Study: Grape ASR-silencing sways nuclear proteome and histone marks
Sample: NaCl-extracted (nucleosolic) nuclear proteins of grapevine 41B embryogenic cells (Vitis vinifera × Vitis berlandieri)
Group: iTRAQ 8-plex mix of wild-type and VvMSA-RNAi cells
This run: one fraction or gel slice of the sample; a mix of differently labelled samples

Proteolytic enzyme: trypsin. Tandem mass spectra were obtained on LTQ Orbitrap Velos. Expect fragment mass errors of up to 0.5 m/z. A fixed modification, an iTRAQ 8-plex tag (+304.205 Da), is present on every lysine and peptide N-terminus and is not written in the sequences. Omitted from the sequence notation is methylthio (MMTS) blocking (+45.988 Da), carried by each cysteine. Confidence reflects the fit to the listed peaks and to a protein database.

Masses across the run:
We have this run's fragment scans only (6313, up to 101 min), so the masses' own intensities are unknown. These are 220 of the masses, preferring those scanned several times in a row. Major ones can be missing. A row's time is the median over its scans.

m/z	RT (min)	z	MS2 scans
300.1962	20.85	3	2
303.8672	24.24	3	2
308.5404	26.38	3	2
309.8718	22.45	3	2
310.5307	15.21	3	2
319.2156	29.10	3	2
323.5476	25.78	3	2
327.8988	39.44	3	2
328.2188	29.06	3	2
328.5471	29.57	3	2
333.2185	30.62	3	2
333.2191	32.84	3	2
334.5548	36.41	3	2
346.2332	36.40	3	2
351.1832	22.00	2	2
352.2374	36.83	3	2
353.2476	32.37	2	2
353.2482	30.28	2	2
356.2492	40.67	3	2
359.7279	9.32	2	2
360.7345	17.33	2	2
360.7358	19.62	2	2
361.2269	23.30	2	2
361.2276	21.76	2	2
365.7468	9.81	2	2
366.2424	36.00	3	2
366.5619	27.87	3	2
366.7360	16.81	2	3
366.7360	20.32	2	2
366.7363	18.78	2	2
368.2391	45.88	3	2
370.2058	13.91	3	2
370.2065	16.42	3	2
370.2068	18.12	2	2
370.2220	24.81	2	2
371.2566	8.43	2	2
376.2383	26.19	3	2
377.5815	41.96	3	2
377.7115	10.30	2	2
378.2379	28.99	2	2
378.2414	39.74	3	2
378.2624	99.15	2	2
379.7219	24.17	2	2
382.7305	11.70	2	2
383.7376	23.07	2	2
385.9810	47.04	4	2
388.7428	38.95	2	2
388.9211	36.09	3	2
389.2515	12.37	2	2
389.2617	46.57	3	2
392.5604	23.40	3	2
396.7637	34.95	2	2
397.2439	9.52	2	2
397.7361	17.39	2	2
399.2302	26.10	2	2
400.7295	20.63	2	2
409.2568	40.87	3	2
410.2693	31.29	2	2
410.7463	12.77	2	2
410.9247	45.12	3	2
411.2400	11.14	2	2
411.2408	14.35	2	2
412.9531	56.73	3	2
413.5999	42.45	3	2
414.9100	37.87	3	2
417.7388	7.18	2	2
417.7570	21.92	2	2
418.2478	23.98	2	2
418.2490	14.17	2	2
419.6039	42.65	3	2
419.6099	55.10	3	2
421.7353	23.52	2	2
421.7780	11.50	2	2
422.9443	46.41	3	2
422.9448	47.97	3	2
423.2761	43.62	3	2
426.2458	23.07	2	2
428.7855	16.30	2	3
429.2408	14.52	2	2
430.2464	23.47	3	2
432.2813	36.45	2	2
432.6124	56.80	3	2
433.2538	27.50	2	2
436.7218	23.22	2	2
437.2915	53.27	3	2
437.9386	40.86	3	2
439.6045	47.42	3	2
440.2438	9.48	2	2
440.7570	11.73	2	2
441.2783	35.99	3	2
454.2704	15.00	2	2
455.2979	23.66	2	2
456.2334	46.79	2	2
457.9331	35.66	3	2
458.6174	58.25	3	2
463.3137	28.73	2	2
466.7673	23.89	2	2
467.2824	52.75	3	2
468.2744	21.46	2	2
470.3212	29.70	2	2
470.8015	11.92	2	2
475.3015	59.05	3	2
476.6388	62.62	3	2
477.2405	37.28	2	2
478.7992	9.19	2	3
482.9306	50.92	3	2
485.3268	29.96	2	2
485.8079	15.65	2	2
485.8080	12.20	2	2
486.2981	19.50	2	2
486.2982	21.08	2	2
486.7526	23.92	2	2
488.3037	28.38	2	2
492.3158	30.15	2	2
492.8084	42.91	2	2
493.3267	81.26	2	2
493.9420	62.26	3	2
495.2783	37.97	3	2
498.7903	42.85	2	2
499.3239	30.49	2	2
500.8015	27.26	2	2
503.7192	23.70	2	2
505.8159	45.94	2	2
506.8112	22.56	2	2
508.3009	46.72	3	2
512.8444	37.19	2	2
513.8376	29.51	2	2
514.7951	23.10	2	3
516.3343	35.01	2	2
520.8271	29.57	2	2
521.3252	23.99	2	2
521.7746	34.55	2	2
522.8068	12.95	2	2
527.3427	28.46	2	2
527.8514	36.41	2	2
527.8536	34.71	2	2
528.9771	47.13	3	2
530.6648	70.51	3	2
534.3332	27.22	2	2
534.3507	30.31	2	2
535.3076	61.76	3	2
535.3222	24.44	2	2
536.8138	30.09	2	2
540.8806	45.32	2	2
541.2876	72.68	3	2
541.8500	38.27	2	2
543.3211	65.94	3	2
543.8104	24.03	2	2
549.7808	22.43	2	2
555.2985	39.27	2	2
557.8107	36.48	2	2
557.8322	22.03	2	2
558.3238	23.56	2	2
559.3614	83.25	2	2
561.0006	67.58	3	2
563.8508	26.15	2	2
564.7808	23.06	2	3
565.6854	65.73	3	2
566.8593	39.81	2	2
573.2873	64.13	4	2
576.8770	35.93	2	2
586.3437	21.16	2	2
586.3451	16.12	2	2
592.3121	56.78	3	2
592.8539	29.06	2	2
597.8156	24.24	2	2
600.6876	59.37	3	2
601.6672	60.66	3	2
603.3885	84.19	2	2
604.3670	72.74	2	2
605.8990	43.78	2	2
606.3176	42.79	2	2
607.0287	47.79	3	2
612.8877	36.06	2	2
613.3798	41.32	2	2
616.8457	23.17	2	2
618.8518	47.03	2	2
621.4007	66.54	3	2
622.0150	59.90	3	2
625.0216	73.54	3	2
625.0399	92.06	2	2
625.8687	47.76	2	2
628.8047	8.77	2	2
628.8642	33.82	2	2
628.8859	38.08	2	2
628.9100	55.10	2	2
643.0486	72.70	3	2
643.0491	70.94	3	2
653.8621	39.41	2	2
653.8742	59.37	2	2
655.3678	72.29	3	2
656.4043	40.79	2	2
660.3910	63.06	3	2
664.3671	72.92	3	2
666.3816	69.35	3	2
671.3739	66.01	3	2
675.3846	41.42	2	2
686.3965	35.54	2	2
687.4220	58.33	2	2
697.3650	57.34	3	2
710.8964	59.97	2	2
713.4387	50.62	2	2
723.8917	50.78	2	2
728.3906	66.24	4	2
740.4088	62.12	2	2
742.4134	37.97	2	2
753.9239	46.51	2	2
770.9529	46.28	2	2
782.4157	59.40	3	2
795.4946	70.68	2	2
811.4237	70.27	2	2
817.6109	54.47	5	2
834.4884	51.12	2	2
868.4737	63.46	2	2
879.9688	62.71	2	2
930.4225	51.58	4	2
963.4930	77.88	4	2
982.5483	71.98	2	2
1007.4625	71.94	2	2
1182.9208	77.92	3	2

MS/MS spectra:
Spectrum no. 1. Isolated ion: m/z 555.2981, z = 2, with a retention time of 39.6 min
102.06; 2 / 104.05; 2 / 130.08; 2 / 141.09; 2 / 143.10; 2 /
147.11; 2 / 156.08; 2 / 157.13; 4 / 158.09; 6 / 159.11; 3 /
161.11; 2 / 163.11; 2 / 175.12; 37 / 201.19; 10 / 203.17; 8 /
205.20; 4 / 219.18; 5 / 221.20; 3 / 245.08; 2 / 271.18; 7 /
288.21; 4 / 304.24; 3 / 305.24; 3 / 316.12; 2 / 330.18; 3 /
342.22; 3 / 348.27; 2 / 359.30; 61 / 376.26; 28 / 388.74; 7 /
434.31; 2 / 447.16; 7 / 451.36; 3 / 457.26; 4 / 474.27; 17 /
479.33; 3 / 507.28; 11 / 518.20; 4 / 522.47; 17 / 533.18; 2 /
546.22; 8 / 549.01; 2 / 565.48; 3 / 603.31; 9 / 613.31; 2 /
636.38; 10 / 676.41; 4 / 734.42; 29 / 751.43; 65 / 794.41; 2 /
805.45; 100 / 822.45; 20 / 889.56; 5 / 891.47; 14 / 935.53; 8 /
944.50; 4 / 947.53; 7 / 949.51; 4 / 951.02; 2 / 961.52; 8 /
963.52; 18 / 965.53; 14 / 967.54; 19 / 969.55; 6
Annotated peaks: 175.12 y1, 288.21 y2, 359.30 y3, 474.27 y4, 603.31 y5, 734.42 y6, 376.26 b1, 507.28 b2, 636.38 b3, 751.43 b4, 822.45 b5, 935.53 b6, 157.13 y1-H2O, 158.09 y1-NH3, 271.18 y2-NH3, 342.22 y3-NH3, 457.26 y4-NH3, 348.27 a1, 479.33 a2, 794.41 a5, 546.22 precursor-H2O++, 104.05 imm(M)
Proposed sequence: AMEDAIR (almost certain)

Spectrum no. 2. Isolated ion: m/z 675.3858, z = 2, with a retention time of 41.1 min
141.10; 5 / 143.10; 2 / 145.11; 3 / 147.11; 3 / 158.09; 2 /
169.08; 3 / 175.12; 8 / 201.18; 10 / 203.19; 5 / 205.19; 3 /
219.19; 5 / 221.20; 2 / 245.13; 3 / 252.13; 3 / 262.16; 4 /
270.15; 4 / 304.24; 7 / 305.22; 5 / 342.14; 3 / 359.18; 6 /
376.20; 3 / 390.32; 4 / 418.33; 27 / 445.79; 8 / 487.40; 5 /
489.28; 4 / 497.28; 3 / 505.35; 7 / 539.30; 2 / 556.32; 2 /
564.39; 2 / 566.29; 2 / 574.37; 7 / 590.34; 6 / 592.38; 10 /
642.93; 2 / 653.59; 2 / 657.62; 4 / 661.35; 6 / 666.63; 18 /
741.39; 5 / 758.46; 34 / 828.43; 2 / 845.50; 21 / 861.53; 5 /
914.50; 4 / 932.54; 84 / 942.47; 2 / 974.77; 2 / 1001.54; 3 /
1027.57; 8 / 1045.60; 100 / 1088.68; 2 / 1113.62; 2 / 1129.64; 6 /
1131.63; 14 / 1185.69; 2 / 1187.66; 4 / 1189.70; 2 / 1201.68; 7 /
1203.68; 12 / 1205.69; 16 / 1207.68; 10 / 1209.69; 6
Annotated peaks: 175.12 y1, 262.16 y2, 376.20 y3, 489.28 y4, 590.34 y5, 758.46 y7, 845.50 y8, 932.54 y9, 418.33 b1, 505.35 b2, 592.38 b3, 861.53 b6, 1088.68 b8, 158.09 y1-NH3, 245.13 y2-NH3, 359.18 y3-NH3, 741.39 y7-NH3, 828.43 y8-NH3, 914.50 y9-H2O, 487.40 b2-H2O, 574.37 b3-H2O, 390.32 a1, 564.39 a3, 666.63 precursor-H2O++
Proposed sequence: LSSPATLNSR (almost certain)

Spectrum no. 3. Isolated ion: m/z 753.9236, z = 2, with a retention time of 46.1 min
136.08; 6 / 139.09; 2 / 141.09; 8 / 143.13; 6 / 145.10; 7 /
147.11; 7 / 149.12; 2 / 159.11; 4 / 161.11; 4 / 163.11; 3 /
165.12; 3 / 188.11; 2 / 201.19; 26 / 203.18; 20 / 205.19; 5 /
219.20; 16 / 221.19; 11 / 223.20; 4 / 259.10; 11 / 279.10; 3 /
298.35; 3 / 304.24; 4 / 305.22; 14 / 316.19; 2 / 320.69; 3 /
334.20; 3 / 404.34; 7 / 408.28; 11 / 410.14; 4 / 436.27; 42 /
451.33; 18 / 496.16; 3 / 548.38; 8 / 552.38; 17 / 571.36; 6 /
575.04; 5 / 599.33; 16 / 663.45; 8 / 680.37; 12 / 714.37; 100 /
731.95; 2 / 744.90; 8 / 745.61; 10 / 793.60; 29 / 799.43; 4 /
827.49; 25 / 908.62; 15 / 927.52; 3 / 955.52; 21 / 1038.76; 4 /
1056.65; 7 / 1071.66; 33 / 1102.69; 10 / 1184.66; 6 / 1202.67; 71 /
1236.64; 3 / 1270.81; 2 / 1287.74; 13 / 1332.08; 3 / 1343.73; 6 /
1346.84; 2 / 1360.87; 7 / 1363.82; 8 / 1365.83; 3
Annotated peaks: 451.33 y1, 552.38 y2, 680.37 y3, 793.60 y4, 908.62 y5, 1071.66 y6, 436.27 b1, 599.33 b2, 714.37 b3, 827.49 b4, 955.52 b5, 1056.65 b6, 663.45 y3-NH3, 408.28 a1, 571.36 a2, 799.43 a4, 927.52 a5, 744.90 precursor-H2O++, 136.08 imm(Y)
Proposed sequence: MYDIQTK (almost certain)

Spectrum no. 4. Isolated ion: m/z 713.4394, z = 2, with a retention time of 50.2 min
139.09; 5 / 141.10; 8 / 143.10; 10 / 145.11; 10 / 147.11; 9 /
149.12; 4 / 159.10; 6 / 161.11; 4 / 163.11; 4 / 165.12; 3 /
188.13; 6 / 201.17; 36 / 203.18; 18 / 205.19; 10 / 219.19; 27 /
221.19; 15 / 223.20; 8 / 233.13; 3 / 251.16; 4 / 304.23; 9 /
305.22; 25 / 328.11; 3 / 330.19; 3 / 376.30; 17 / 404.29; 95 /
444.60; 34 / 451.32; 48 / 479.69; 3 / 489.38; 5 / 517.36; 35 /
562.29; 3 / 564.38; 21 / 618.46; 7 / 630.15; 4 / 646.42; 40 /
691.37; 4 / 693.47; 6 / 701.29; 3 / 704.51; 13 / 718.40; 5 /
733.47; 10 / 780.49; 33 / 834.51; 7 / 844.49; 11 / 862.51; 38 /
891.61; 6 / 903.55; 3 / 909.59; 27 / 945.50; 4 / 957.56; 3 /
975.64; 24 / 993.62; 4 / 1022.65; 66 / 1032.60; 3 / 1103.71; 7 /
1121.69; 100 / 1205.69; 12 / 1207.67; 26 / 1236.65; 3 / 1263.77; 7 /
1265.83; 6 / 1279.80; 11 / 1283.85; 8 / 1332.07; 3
Annotated peaks: 451.32 y1, 564.38 y2, 693.47 y3, 780.49 y4, 909.59 y5, 1022.65 y6, 404.29 b1, 517.36 b2, 646.42 b3, 733.47 b4, 862.51 b5, 975.64 b6, 891.61 y5-H2O, 844.49 b5-H2O, 957.56 b6-H2O, 376.30 a1, 489.38 a2, 618.46 a3, 834.51 a5, 704.51 precursor-H2O++
Proposed sequence: VLESEIK (highly likely)

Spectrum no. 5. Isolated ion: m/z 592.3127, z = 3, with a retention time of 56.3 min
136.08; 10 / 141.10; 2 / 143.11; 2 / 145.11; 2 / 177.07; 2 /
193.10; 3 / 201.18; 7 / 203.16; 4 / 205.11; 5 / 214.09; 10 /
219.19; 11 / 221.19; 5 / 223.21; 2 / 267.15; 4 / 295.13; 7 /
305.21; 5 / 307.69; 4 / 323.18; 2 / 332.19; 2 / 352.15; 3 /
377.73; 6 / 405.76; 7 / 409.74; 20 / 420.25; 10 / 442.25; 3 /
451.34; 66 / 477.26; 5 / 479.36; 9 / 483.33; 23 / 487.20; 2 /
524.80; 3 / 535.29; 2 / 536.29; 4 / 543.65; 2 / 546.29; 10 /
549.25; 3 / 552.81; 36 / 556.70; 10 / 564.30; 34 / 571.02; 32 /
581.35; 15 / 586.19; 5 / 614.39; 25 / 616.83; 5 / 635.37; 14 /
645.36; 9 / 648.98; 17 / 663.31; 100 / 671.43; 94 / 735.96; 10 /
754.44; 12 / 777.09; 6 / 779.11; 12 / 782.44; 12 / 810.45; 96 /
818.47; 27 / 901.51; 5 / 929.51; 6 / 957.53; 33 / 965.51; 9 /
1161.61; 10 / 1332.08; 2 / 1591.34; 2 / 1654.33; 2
Annotated peaks: 451.34 y1, 614.39 y2, 307.69 y2++, 671.43 y3, 818.47 y4, 409.74 y4++, 965.51 y5, 483.33 y5++, 556.70 y6++, 420.25 b1, 477.26 b2, 564.30 b3, 332.19 b4++, 810.45 b5, 405.76 b5++, 957.53 b6, 479.36 b6++, 552.81 b7++, 1161.61 b8, 581.35 b8++, 546.29 b3-H2O, 645.36 b4-H2O, 536.29 a3, 635.37 a4, 782.44 a5, 136.08 imm(Y)
Proposed sequence: N[+0.9840]GSVFFM[+15.9949]GYK (almost certain)

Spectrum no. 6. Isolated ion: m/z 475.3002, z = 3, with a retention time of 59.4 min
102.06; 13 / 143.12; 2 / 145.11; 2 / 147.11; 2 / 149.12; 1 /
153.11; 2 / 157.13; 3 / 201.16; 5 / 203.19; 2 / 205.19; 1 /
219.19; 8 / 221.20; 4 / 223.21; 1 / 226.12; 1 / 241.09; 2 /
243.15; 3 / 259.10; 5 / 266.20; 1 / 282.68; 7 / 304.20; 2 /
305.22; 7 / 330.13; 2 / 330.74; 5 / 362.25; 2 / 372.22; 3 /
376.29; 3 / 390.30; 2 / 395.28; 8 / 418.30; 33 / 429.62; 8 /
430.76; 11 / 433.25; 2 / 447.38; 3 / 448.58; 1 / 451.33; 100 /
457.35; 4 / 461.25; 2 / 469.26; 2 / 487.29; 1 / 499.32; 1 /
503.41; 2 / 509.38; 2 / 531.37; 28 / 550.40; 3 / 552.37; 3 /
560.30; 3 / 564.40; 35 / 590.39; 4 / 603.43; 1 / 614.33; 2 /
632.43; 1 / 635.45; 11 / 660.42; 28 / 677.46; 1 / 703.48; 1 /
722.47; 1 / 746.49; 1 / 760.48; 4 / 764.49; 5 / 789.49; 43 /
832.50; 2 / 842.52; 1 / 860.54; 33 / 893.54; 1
Annotated peaks: 451.33 y1, 564.40 y2, 282.68 y2++, 635.45 y3, 764.49 y4, 893.54 y5, 447.38 y5++, 418.30 b1, 531.37 b2, 660.42 b3, 789.49 b4, 395.28 b4++, 860.54 b5, 430.76 b5++
Proposed sequence: LLEEAIK (less likely); else LIEEALK (less likely); else LLEEALK (less likely)

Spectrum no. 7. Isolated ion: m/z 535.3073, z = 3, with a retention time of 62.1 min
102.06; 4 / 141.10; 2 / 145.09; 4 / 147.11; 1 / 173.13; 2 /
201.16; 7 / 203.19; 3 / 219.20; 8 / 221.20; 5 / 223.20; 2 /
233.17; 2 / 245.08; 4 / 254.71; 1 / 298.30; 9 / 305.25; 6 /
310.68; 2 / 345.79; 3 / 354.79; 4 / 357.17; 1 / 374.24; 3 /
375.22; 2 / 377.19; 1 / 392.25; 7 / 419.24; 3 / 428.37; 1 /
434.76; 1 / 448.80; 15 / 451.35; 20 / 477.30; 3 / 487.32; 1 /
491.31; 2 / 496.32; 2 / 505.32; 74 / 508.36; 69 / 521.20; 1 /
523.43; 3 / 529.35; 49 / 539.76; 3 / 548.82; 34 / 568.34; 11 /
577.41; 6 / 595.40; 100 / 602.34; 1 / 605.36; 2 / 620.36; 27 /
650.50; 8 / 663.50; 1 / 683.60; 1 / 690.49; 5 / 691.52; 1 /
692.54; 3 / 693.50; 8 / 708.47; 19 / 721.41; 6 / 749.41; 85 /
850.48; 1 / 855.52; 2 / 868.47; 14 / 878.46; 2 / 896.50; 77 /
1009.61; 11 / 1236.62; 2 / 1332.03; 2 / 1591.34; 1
Annotated peaks: 451.35 y1, 508.36 y2, 595.40 y3, 298.30 y3++, 708.47 y4, 354.79 y4++, 855.52 y5, 392.25 b1, 620.36 b3, 749.41 b4, 896.50 b5, 448.80 b5++, 1009.61 b6, 548.82 b7++, 690.49 y4-H2O, 345.79 y4-H2O++, 419.24 y5-H2O++, 878.46 b5-H2O, 496.32 b6-H2O++, 539.76 b7-H2O++, 568.34 b8-H2O++, 477.30 a2, 868.47 a5, 505.32 b2 or b6++, 529.35 precursor-H2O+++, 691.52 y4-H2O isotope
Proposed sequence: SLDEFLSGK (almost certain)

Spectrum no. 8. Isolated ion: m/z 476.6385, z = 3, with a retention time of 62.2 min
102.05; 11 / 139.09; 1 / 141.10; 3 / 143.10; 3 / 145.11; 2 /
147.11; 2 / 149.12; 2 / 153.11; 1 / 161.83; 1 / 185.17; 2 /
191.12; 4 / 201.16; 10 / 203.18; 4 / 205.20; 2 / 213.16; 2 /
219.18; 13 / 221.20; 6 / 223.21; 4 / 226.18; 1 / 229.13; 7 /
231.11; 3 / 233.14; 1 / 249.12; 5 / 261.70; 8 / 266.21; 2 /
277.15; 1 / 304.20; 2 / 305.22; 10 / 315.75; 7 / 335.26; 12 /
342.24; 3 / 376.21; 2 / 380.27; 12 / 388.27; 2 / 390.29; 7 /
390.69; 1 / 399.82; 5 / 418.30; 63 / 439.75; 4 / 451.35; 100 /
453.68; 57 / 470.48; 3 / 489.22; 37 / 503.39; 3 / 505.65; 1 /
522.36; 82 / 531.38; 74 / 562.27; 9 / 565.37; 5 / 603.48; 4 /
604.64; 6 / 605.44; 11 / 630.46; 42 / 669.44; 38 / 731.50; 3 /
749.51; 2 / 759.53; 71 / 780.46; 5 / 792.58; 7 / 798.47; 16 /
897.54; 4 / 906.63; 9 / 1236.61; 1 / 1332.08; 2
Annotated peaks: 451.35 y1, 522.36 y2, 261.70 y2++, 669.44 y3, 335.26 y3++, 798.47 y4, 399.82 y4++, 897.54 y5, 418.30 b1, 531.38 b2, 266.21 b2++, 630.46 b3, 315.75 b3++, 759.53 b4, 380.27 b4++, 906.63 b5, 453.68 b5++, 489.22 b6++, 780.46 y4-H2O, 390.29 a1, 503.39 a2
Proposed sequence: IIVEFAK (almost certain)

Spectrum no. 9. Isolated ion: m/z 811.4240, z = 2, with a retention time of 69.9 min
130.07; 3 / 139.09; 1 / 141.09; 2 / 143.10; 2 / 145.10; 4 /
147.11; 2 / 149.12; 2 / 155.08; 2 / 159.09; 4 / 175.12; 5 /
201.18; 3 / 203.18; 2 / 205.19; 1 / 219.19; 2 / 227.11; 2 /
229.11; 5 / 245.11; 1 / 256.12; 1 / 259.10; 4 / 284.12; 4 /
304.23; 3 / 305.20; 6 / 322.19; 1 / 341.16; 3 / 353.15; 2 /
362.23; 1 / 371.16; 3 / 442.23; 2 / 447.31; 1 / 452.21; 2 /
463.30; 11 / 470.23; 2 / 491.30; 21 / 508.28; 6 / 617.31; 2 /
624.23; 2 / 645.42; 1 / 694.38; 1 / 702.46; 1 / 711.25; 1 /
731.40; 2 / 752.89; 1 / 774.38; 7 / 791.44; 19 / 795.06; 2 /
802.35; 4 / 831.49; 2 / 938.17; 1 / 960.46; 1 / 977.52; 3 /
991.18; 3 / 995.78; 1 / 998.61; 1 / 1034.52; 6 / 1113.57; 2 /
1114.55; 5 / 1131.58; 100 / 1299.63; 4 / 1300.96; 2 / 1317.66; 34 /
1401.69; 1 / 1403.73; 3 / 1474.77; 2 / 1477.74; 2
Annotated peaks: 175.12 y1, 322.19 y2, 508.28 y4, 791.44 y7, 977.52 y8, 1034.52 y9, 1131.58 y10, 491.30 b1, 831.49 b4, 304.23 y2-H2O, 305.20 y2-NH3, 774.38 y7-NH3, 463.30 a1, 802.35 precursor-H2O++, 159.09 imm(W)
Proposed sequence: WPGWPGESVFR (almost certain)

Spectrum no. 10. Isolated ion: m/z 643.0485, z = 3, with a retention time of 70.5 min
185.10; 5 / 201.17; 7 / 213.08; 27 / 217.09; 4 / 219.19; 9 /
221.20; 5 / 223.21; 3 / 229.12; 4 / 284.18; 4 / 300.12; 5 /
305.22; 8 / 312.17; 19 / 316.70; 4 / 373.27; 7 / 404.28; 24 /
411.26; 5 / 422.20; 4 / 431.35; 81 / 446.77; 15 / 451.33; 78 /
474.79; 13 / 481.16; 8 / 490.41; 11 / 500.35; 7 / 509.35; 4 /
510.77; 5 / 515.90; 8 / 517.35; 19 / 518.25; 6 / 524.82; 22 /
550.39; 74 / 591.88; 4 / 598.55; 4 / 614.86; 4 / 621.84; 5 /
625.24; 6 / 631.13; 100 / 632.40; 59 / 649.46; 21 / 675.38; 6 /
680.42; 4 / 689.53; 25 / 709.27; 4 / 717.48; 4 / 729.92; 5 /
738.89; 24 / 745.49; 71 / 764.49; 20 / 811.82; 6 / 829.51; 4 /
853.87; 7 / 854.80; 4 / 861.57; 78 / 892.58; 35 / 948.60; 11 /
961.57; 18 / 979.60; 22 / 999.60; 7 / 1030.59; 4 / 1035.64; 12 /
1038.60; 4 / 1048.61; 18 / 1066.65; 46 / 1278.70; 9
Annotated peaks: 451.33 y1, 550.39 y2, 649.46 y3, 764.49 y4, 861.57 y5, 431.35 y5++, 948.60 y6, 474.79 y6++, 1035.64 y7, 591.88 y8++, 404.28 b1, 517.35 b2, 632.40 b3, 745.49 b4, 892.58 b5, 446.77 b5++, 979.60 b6, 490.41 b6++, 1066.65 b7, 1278.70 b9, 689.53 b10++, 738.89 b11++, 509.35 y7-H2O++, 961.57 b6-H2O, 1048.61 b7-H2O, 524.82 b7-H2O++, 631.13 b9-H2O++, 680.42 b10-H2O++, 729.92 b11-H2O++, 717.48 a4
Proposed sequence: VIDLFSSPDVVK (almost certain)

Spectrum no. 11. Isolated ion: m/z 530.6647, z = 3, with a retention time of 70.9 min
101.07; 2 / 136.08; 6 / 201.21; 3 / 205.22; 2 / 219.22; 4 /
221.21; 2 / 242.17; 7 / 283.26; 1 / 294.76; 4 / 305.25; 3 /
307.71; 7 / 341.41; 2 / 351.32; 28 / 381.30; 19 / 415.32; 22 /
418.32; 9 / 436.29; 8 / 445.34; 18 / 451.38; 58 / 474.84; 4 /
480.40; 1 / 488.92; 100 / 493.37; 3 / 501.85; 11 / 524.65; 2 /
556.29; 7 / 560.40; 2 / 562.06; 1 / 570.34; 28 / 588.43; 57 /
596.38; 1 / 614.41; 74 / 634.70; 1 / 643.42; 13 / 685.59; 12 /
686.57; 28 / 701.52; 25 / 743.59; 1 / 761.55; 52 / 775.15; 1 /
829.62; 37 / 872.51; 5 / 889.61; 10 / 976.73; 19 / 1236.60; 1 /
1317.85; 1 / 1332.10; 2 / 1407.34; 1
Annotated peaks: 451.38 y1, 614.41 y2, 307.71 y2++, 761.55 y3, 381.30 y3++, 889.61 y4, 445.34 y4++, 501.85 y5++, 418.32 b1, 588.43 b3, 294.76 b3++, 701.52 b4, 351.32 b4++, 829.62 b5, 415.32 b5++, 976.73 b6, 488.92 b6++, 596.38 y2-H2O, 872.51 y4-NH3, 436.29 y4-H2O++, 560.40 a3, 570.34 b7++ or b3-H2O, 524.65 precursor-H2O+++, 136.08 imm(Y)
Proposed sequence: LAVLQFYK (almost certain)

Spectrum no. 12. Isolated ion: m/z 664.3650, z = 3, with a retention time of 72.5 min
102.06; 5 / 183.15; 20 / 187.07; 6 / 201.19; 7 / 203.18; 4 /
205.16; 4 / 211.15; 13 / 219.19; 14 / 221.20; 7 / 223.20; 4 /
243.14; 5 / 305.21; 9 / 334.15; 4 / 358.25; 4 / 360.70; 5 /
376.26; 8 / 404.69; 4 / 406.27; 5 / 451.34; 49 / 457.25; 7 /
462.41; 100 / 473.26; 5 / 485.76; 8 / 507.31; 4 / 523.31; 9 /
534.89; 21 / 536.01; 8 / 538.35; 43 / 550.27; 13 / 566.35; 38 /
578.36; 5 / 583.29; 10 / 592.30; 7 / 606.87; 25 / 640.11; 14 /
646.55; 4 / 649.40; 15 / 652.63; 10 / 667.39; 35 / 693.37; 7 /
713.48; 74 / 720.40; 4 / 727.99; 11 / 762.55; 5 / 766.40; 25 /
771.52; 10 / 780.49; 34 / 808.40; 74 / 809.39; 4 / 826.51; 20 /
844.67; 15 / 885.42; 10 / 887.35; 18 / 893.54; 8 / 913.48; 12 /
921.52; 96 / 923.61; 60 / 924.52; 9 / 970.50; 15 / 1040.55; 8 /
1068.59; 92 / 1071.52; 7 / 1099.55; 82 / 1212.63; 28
Annotated peaks: 451.34 y1, 566.35 y2, 713.48 y3, 826.51 y4, 923.61 y5, 462.41 y5++, 592.30 y7++, 406.27 b1, 507.31 b2, 578.36 b3, 693.37 b4, 808.40 b5, 921.52 b6, 1068.59 b7, 534.89 b7++, 583.29 b8++, 640.11 b9++, 809.39 b5 isotope, 924.52 y5 isotope
Proposed sequence: TTADDLFPLFDK (almost certain)

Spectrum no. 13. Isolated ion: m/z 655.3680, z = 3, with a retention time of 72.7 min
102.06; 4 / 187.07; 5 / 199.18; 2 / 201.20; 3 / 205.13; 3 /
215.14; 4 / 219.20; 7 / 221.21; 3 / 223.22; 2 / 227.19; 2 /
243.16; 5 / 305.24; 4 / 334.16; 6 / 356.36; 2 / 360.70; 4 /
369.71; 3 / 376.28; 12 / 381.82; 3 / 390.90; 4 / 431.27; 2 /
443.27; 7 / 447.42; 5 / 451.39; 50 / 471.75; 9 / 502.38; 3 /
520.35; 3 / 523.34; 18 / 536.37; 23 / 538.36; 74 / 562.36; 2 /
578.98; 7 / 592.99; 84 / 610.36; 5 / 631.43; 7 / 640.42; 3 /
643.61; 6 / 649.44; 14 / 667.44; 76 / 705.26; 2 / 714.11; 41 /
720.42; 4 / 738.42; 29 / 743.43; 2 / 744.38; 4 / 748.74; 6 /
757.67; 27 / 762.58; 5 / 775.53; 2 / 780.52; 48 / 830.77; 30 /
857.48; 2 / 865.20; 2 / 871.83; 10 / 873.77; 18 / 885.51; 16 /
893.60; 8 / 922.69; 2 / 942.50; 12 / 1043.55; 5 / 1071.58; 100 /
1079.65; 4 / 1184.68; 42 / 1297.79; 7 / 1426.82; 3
Annotated peaks: 451.39 y1, 538.36 y2, 667.44 y3, 334.16 y3++, 780.52 y4, 390.90 y4++, 893.60 y5, 447.42 y5++, 1079.65 y7, 376.28 b1, 523.34 b2, 610.36 b3, 738.42 b4, 885.51 b5, 942.50 b6, 471.75 b6++, 1071.58 b7, 536.37 b7++, 1184.68 b8, 592.99 b8++, 1297.79 b9, 1426.82 b10, 714.11 b10++, 757.67 b11++, 520.35 y2-H2O, 762.58 y4-H2O, 720.42 b4-H2O, 640.42 b9-H2O++
Proposed sequence: AFSQFGEILESK (almost certain)

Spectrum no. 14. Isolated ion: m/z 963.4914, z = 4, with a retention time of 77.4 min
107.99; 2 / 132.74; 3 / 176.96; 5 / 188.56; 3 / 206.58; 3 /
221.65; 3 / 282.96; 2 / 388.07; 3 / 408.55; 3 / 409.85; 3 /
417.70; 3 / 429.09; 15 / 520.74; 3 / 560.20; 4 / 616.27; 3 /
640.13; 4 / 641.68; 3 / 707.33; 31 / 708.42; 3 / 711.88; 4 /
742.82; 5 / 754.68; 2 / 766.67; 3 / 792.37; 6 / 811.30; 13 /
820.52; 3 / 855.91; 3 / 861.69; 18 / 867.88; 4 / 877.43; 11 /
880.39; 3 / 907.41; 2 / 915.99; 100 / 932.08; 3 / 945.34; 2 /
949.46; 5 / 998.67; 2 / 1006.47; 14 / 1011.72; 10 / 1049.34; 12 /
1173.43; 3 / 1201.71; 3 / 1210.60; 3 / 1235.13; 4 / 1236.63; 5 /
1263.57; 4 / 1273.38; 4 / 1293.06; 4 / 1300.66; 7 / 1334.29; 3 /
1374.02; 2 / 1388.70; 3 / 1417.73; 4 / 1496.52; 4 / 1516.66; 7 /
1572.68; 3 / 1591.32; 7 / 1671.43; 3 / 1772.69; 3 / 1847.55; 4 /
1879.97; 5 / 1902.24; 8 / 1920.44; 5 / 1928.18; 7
Annotated peaks: 707.33 y6, 820.52 y7, 877.43 y8, 1006.47 y9, 811.30 b13++, 915.99 b15++, 1928.18 b16, 1374.02 b24++, 708.42 y6 isotope
Proposed sequence: SQSLGFSGGRPELPLPPDASSTLFVEGLPANCTR (highly likely)

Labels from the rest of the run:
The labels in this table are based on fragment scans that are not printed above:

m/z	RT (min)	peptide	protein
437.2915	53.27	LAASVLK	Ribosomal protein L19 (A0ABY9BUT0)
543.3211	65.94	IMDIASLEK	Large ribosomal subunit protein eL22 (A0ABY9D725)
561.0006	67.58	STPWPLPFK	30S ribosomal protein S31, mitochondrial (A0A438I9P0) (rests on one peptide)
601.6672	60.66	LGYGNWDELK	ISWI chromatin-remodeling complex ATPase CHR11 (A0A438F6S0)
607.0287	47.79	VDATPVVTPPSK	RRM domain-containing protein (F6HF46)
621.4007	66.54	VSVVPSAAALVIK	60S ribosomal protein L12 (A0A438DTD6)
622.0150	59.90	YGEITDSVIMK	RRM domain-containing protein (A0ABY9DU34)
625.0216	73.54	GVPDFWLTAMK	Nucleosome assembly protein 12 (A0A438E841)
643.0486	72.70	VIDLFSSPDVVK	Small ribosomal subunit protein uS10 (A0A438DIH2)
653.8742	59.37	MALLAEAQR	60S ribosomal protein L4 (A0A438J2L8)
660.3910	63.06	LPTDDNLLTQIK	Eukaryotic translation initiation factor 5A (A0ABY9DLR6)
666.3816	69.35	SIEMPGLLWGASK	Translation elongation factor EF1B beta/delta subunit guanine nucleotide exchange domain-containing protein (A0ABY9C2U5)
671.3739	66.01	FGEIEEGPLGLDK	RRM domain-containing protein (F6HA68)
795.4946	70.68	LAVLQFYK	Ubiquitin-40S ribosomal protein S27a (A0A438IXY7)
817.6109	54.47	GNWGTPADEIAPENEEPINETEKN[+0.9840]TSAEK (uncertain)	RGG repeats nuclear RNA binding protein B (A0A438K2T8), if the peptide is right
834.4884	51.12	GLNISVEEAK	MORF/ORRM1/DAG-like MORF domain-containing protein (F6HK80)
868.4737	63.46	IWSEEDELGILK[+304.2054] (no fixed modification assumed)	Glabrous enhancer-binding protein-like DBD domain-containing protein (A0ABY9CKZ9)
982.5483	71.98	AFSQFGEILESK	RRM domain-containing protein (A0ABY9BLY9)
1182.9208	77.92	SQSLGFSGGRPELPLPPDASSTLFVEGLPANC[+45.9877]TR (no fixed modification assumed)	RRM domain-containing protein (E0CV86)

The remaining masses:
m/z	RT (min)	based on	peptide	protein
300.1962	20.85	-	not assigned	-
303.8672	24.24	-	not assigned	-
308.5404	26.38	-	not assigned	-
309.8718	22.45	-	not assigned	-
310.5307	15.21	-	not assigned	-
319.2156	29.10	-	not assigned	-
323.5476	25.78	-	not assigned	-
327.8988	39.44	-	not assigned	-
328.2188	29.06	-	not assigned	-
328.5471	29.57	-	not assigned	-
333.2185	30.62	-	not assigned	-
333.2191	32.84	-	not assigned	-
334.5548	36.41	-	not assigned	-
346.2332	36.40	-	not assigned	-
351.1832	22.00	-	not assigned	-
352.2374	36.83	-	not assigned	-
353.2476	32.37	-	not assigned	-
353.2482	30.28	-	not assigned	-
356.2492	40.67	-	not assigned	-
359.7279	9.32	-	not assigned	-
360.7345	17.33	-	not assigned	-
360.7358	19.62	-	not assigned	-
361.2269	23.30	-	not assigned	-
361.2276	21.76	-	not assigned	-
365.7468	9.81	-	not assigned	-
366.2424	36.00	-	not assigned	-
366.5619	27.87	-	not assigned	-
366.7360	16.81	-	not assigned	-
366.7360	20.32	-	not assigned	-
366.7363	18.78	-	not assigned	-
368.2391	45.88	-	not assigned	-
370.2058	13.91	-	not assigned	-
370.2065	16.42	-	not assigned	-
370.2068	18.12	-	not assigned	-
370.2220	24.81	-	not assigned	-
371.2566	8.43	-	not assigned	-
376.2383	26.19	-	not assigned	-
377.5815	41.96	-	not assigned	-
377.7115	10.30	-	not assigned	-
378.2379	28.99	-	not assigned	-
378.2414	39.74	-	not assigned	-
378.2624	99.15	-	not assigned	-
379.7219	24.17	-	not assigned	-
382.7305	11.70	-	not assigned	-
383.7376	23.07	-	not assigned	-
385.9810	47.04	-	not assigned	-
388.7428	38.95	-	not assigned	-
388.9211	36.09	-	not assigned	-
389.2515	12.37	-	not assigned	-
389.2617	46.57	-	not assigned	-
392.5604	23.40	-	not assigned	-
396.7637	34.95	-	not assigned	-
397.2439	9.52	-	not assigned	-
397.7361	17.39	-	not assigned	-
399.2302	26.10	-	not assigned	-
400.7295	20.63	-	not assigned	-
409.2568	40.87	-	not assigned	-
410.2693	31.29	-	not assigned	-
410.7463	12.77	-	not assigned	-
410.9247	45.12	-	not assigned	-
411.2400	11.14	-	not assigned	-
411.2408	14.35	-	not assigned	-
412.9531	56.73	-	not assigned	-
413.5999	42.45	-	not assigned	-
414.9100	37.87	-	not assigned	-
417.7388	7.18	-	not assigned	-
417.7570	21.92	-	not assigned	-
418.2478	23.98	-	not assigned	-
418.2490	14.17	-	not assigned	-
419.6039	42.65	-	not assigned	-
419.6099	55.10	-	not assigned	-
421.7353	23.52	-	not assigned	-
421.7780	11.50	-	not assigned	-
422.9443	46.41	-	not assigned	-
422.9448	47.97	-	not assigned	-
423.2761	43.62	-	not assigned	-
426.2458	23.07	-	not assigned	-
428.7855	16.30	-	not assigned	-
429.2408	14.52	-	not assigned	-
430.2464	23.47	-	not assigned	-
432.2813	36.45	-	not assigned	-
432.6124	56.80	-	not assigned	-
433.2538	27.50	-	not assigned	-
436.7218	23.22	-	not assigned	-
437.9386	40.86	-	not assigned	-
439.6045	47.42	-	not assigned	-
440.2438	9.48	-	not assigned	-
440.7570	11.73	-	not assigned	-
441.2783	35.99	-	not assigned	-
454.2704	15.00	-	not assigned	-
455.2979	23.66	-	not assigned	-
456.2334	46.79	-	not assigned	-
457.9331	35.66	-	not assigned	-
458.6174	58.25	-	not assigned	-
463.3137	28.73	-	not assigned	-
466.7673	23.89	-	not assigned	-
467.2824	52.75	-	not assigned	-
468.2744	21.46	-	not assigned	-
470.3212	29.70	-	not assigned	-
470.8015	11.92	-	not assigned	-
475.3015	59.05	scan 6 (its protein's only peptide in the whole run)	LLEEAIK (I or L uncertain)	Uncharacterized protein (A5BX40) (rests on one peptide)
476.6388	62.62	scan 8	IIVEFAK	Uncharacterized protein (A0ABY9D1N5)
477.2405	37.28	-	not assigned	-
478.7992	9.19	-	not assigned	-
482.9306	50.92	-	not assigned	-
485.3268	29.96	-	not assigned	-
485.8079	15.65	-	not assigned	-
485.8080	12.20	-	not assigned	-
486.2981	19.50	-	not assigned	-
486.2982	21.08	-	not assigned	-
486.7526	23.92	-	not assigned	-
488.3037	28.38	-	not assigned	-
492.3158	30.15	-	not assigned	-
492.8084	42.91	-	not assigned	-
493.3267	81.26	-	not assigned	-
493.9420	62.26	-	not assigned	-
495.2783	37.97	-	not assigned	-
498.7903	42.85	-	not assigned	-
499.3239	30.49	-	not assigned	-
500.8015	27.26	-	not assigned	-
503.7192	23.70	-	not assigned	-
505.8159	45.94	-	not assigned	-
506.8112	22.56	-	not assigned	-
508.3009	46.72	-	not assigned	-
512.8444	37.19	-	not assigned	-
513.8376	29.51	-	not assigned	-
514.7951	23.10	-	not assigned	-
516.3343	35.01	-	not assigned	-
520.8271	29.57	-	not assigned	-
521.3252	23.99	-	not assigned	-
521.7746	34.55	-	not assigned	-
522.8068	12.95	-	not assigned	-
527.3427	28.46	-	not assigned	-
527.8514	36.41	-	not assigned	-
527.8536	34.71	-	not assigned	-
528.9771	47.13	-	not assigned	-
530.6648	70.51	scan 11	LAVLQFYK	Ubiquitin-40S ribosomal protein S27a (A0A438IXY7)
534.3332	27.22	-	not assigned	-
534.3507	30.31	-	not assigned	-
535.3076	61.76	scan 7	SLDEFLSGK	Translation elongation factor EF1B beta/delta subunit guanine nucleotide exchange domain-containing protein (A0ABY9C2U5)
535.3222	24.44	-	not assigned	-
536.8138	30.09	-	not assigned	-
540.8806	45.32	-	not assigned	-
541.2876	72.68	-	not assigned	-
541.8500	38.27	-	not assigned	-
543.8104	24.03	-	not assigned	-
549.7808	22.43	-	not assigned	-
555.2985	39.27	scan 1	AMEDAIR	Glycine-rich RNA-binding protein RZ1C (A0A438JSH4)
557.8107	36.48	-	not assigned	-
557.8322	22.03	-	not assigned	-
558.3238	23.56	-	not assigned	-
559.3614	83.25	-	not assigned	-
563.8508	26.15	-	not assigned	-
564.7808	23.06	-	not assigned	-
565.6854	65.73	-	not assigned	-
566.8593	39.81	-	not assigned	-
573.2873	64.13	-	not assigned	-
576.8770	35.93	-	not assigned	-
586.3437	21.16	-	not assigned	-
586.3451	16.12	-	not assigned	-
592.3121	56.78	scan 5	N[+0.9840]GSVFFM[+15.9949]GYK	C2H2-type domain-containing protein (D7SN59)
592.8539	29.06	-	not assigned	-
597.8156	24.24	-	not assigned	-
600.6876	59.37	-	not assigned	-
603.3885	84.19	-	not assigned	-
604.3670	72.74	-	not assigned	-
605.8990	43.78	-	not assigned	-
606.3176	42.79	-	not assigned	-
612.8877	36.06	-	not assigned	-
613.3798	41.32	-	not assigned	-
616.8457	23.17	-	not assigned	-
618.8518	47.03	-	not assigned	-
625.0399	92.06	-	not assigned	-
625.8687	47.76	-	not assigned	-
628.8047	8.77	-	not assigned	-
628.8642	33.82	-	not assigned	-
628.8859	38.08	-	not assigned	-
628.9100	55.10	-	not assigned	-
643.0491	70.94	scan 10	VIDLFSSPDVVK	Small ribosomal subunit protein uS10 (A0A438DIH2)
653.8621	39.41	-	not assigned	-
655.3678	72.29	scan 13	AFSQFGEILESK	RRM domain-containing protein (A0ABY9BLY9)
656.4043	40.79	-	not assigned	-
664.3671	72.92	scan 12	TTADDLFPLFDK	Serine/arginine-rich splicing factor SC35 (A0A438F8F3)
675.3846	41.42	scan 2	LSSPATLNSR	Trypsin (P00761) of Sus scrofa, a contaminant
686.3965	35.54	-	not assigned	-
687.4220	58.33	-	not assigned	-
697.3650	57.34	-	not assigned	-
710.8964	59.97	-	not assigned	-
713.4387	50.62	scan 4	VLESEIK	Mitochondrial glycoprotein (A0ABY9D0Y0)
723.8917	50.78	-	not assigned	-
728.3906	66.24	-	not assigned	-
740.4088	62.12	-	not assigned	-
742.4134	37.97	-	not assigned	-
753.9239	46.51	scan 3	MYDIQTK	60S ribosomal protein L23A (A0A438G1Q0)
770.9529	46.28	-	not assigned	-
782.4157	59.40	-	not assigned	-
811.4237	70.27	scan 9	WPGWPGESVFR	K Homology domain-containing protein (D7TXC7)
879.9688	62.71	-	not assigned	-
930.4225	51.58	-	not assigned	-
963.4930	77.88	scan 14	SQSLGFSGGRPELPLPPDASSTLFVEGLPANCTR	RRM domain-containing protein (E0CV86)
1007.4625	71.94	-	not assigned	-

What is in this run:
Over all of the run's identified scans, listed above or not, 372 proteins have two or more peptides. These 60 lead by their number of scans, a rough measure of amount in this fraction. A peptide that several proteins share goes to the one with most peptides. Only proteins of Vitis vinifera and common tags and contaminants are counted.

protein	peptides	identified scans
RRM domain-containing protein (VIT_01s0011g02180, F6HF46)	18	42
RRM domain-containing protein (VitviT2T_003349, A0ABY9BLY9)	9	28
Glabrous enhancer-binding protein-like DBD domain-containing protein (VitviT2T_014866, A0ABY9CKZ9)	12	26
Pre-mRNA-processing protein 40A (VitviT2T_027414, A0ABY9DSQ6)	13	19
RRM domain-containing protein (VIT_06s0009g01180, F6HA68)	10	18
Non-classical arabinogalactan protein 31 (VitviT2T_015091, A0ABY9CPI3)	8	18
Large ribosomal subunit protein uL6 N-terminal domain-containing protein (VitviT2T_020634, A0ABY9D6N5)	9	17
Large ribosomal subunit protein eL22 (VitviT2T_020912, A0ABY9D725)	7	17
HMG box domain-containing protein (VITISV_028213, A5C5G8)	11	15
RRM domain-containing protein (VIT_15s0021g01160, D7SM13)	10	15
Transcription initiation factor TFIID subunit 15b (VIT_12s0057g00880, F6HHN8)	9	15
C2H2-type domain-containing protein (VIT_06s0061g01240, D7SN59)	5	15
60S ribosomal protein L23a (RPL23A_8, A0A438JXL6)	5	15
RING-type E3 ubiquitin transferase BRCA1 (VitviT2T_021970, A0ABY9D8J6)	12	14
Eukaryotic translation initiation factor 3 subunit J (VitviT2T_021029, A0ABY9D8L9)	6	14
DEK-C domain-containing protein (VitviT2T_027095, A0ABY9DS46)	11	13
C3H1-type domain-containing protein (VitviT2T_007806, A0ABY9BZX6)	9	13
RRM domain-containing protein (VITISV_023787, A5BY89)	8	13
Nucleosome assembly protein 12 (NAP1:2_0, A0A438EW22)	7	13
Eukaryotic translation initiation factor 5A (VitviT2T_026199, A0ABY9DLR6)	6	13
Hsp70-Hsp90 organizing protein 1 (HOP1_1, A0A438K358)	10	12
3-epi-6-deoxocathasterone 23-monooxygenase (VitviT2T_013235, A0ABY9CH06)	6	12
RRM domain-containing protein (VitviT2T_009859, A0ABY9C641)	6	12
Protein RNA-directed DNA methylation 3 (RDM3_2, A0A438BMS5)	11	11
GYF domain-containing protein (VitviT2T_027718, A0ABY9DUQ6)	9	11
RGG repeats nuclear RNA binding protein B (RGGB_4, A0A438K2T8)	8	11
Bidirectional sugar transporter SWEET (VitviT2T_015291, A0ABY9CPM1)	7	11
Glycine-rich RNA-binding protein RZ1A (VIT_18s0166g00180, F6HW88)	6	11
Ribosomal protein L19 (VitviT2T_006052, A0ABY9BUT0)	6	11
galactinol--sucrose galactosyltransferase (VITISV_039575, A5B9G1)	5	11
Histone H1 (H1_11, A0A438F5Z9)	5	11
RRM domain-containing protein (VitviT2T_022359, A0ABY9D9L4)	4	11
40S ribosomal protein S24 (VitviT2T_009306, A0ABY9C7K0)	4	11
60S ribosomal protein L12 (RPL12_1, A0A438DTD6)	4	11
HMG box domain-containing protein (VitviT2T_005817, A0ABY9BU59)	3	11
Polyadenylate-binding protein (VitviT2T_010992, A0ABY9CB43)	8	10
Eukaryotic translation initiation factor 4B2 (VitviT2T_000613, A0ABY9BD77)	8	10
60S ribosomal protein L36 (VitviT2T_023908, A0ABY9DFZ4)	5	10
Mitochondrial glycoprotein (VitviT2T_019306, A0ABY9D0Y0)	5	10
Nucleosome assembly protein 12 (NAP1:2_2, A0A438E841)	4	10
Translation elongation factor EF1B beta/delta subunit guanine nucleotide exchange domain-containing protein (VitviT2T_008774, A0ABY9C2U5)	4	10
Cell division cycle 5-like protein (VitviT2T_021453, A0ABY9D703)	8	9
Uncharacterized protein (VITISV_015753, A5C3Y6)	7	9
Peroxidase (VitviT2T_028453, A0ABY9DV16)	6	9
40S ribosomal protein S6 (VIT_07s0191g00060, D7TRL3)	6	9
Trypsin (P00761, Sus scrofa), a common contaminant	5	9
60S ribosomal protein L18-2 (RPL18B_1, A0A438IMC0)	5	9
RGG repeats nuclear RNA binding protein B (RGGB_1, A0A438IF22)	5	9
40S ribosomal protein S10-1 (RPS10-1_1, A0A438IZ06)	5	9
Selenoprotein H (VIT_04s0008g02590, D7SU28)	4	9
Small ribosomal subunit protein uS10 (RPS20B_0, A0A438DIH2)	2	9
DUF7725 domain-containing protein (VitviT2T_025497, A0ABY9DL09)	8	8
RING-type domain-containing protein (VitviT2T_008259, A0ABY9C1A0)	7	8
C2H2-type domain-containing protein (VITISV_035521, A5ALP0)	7	8
Uncharacterized protein (VitviT2T_005022, A0ABY9BTB2)	6	8
Protein FLX-like 4 (VitviT2T_021257, A0ABY9D6E7)	6	8
Peptidyl-prolyl cis-trans isomerase (VitviT2T_008323, A0ABY9C266)	6	8
Serine/arginine-rich splicing factor RS40 (RS40_0, A0A438GWM5)	5	8
Ubiquitin-60S ribosomal protein L40 (UBICEP52-7_0, A0A438JSE9)	5	8
Glycine-rich protein 2 (GRP-2_3, A0A438IIQ5)	5	8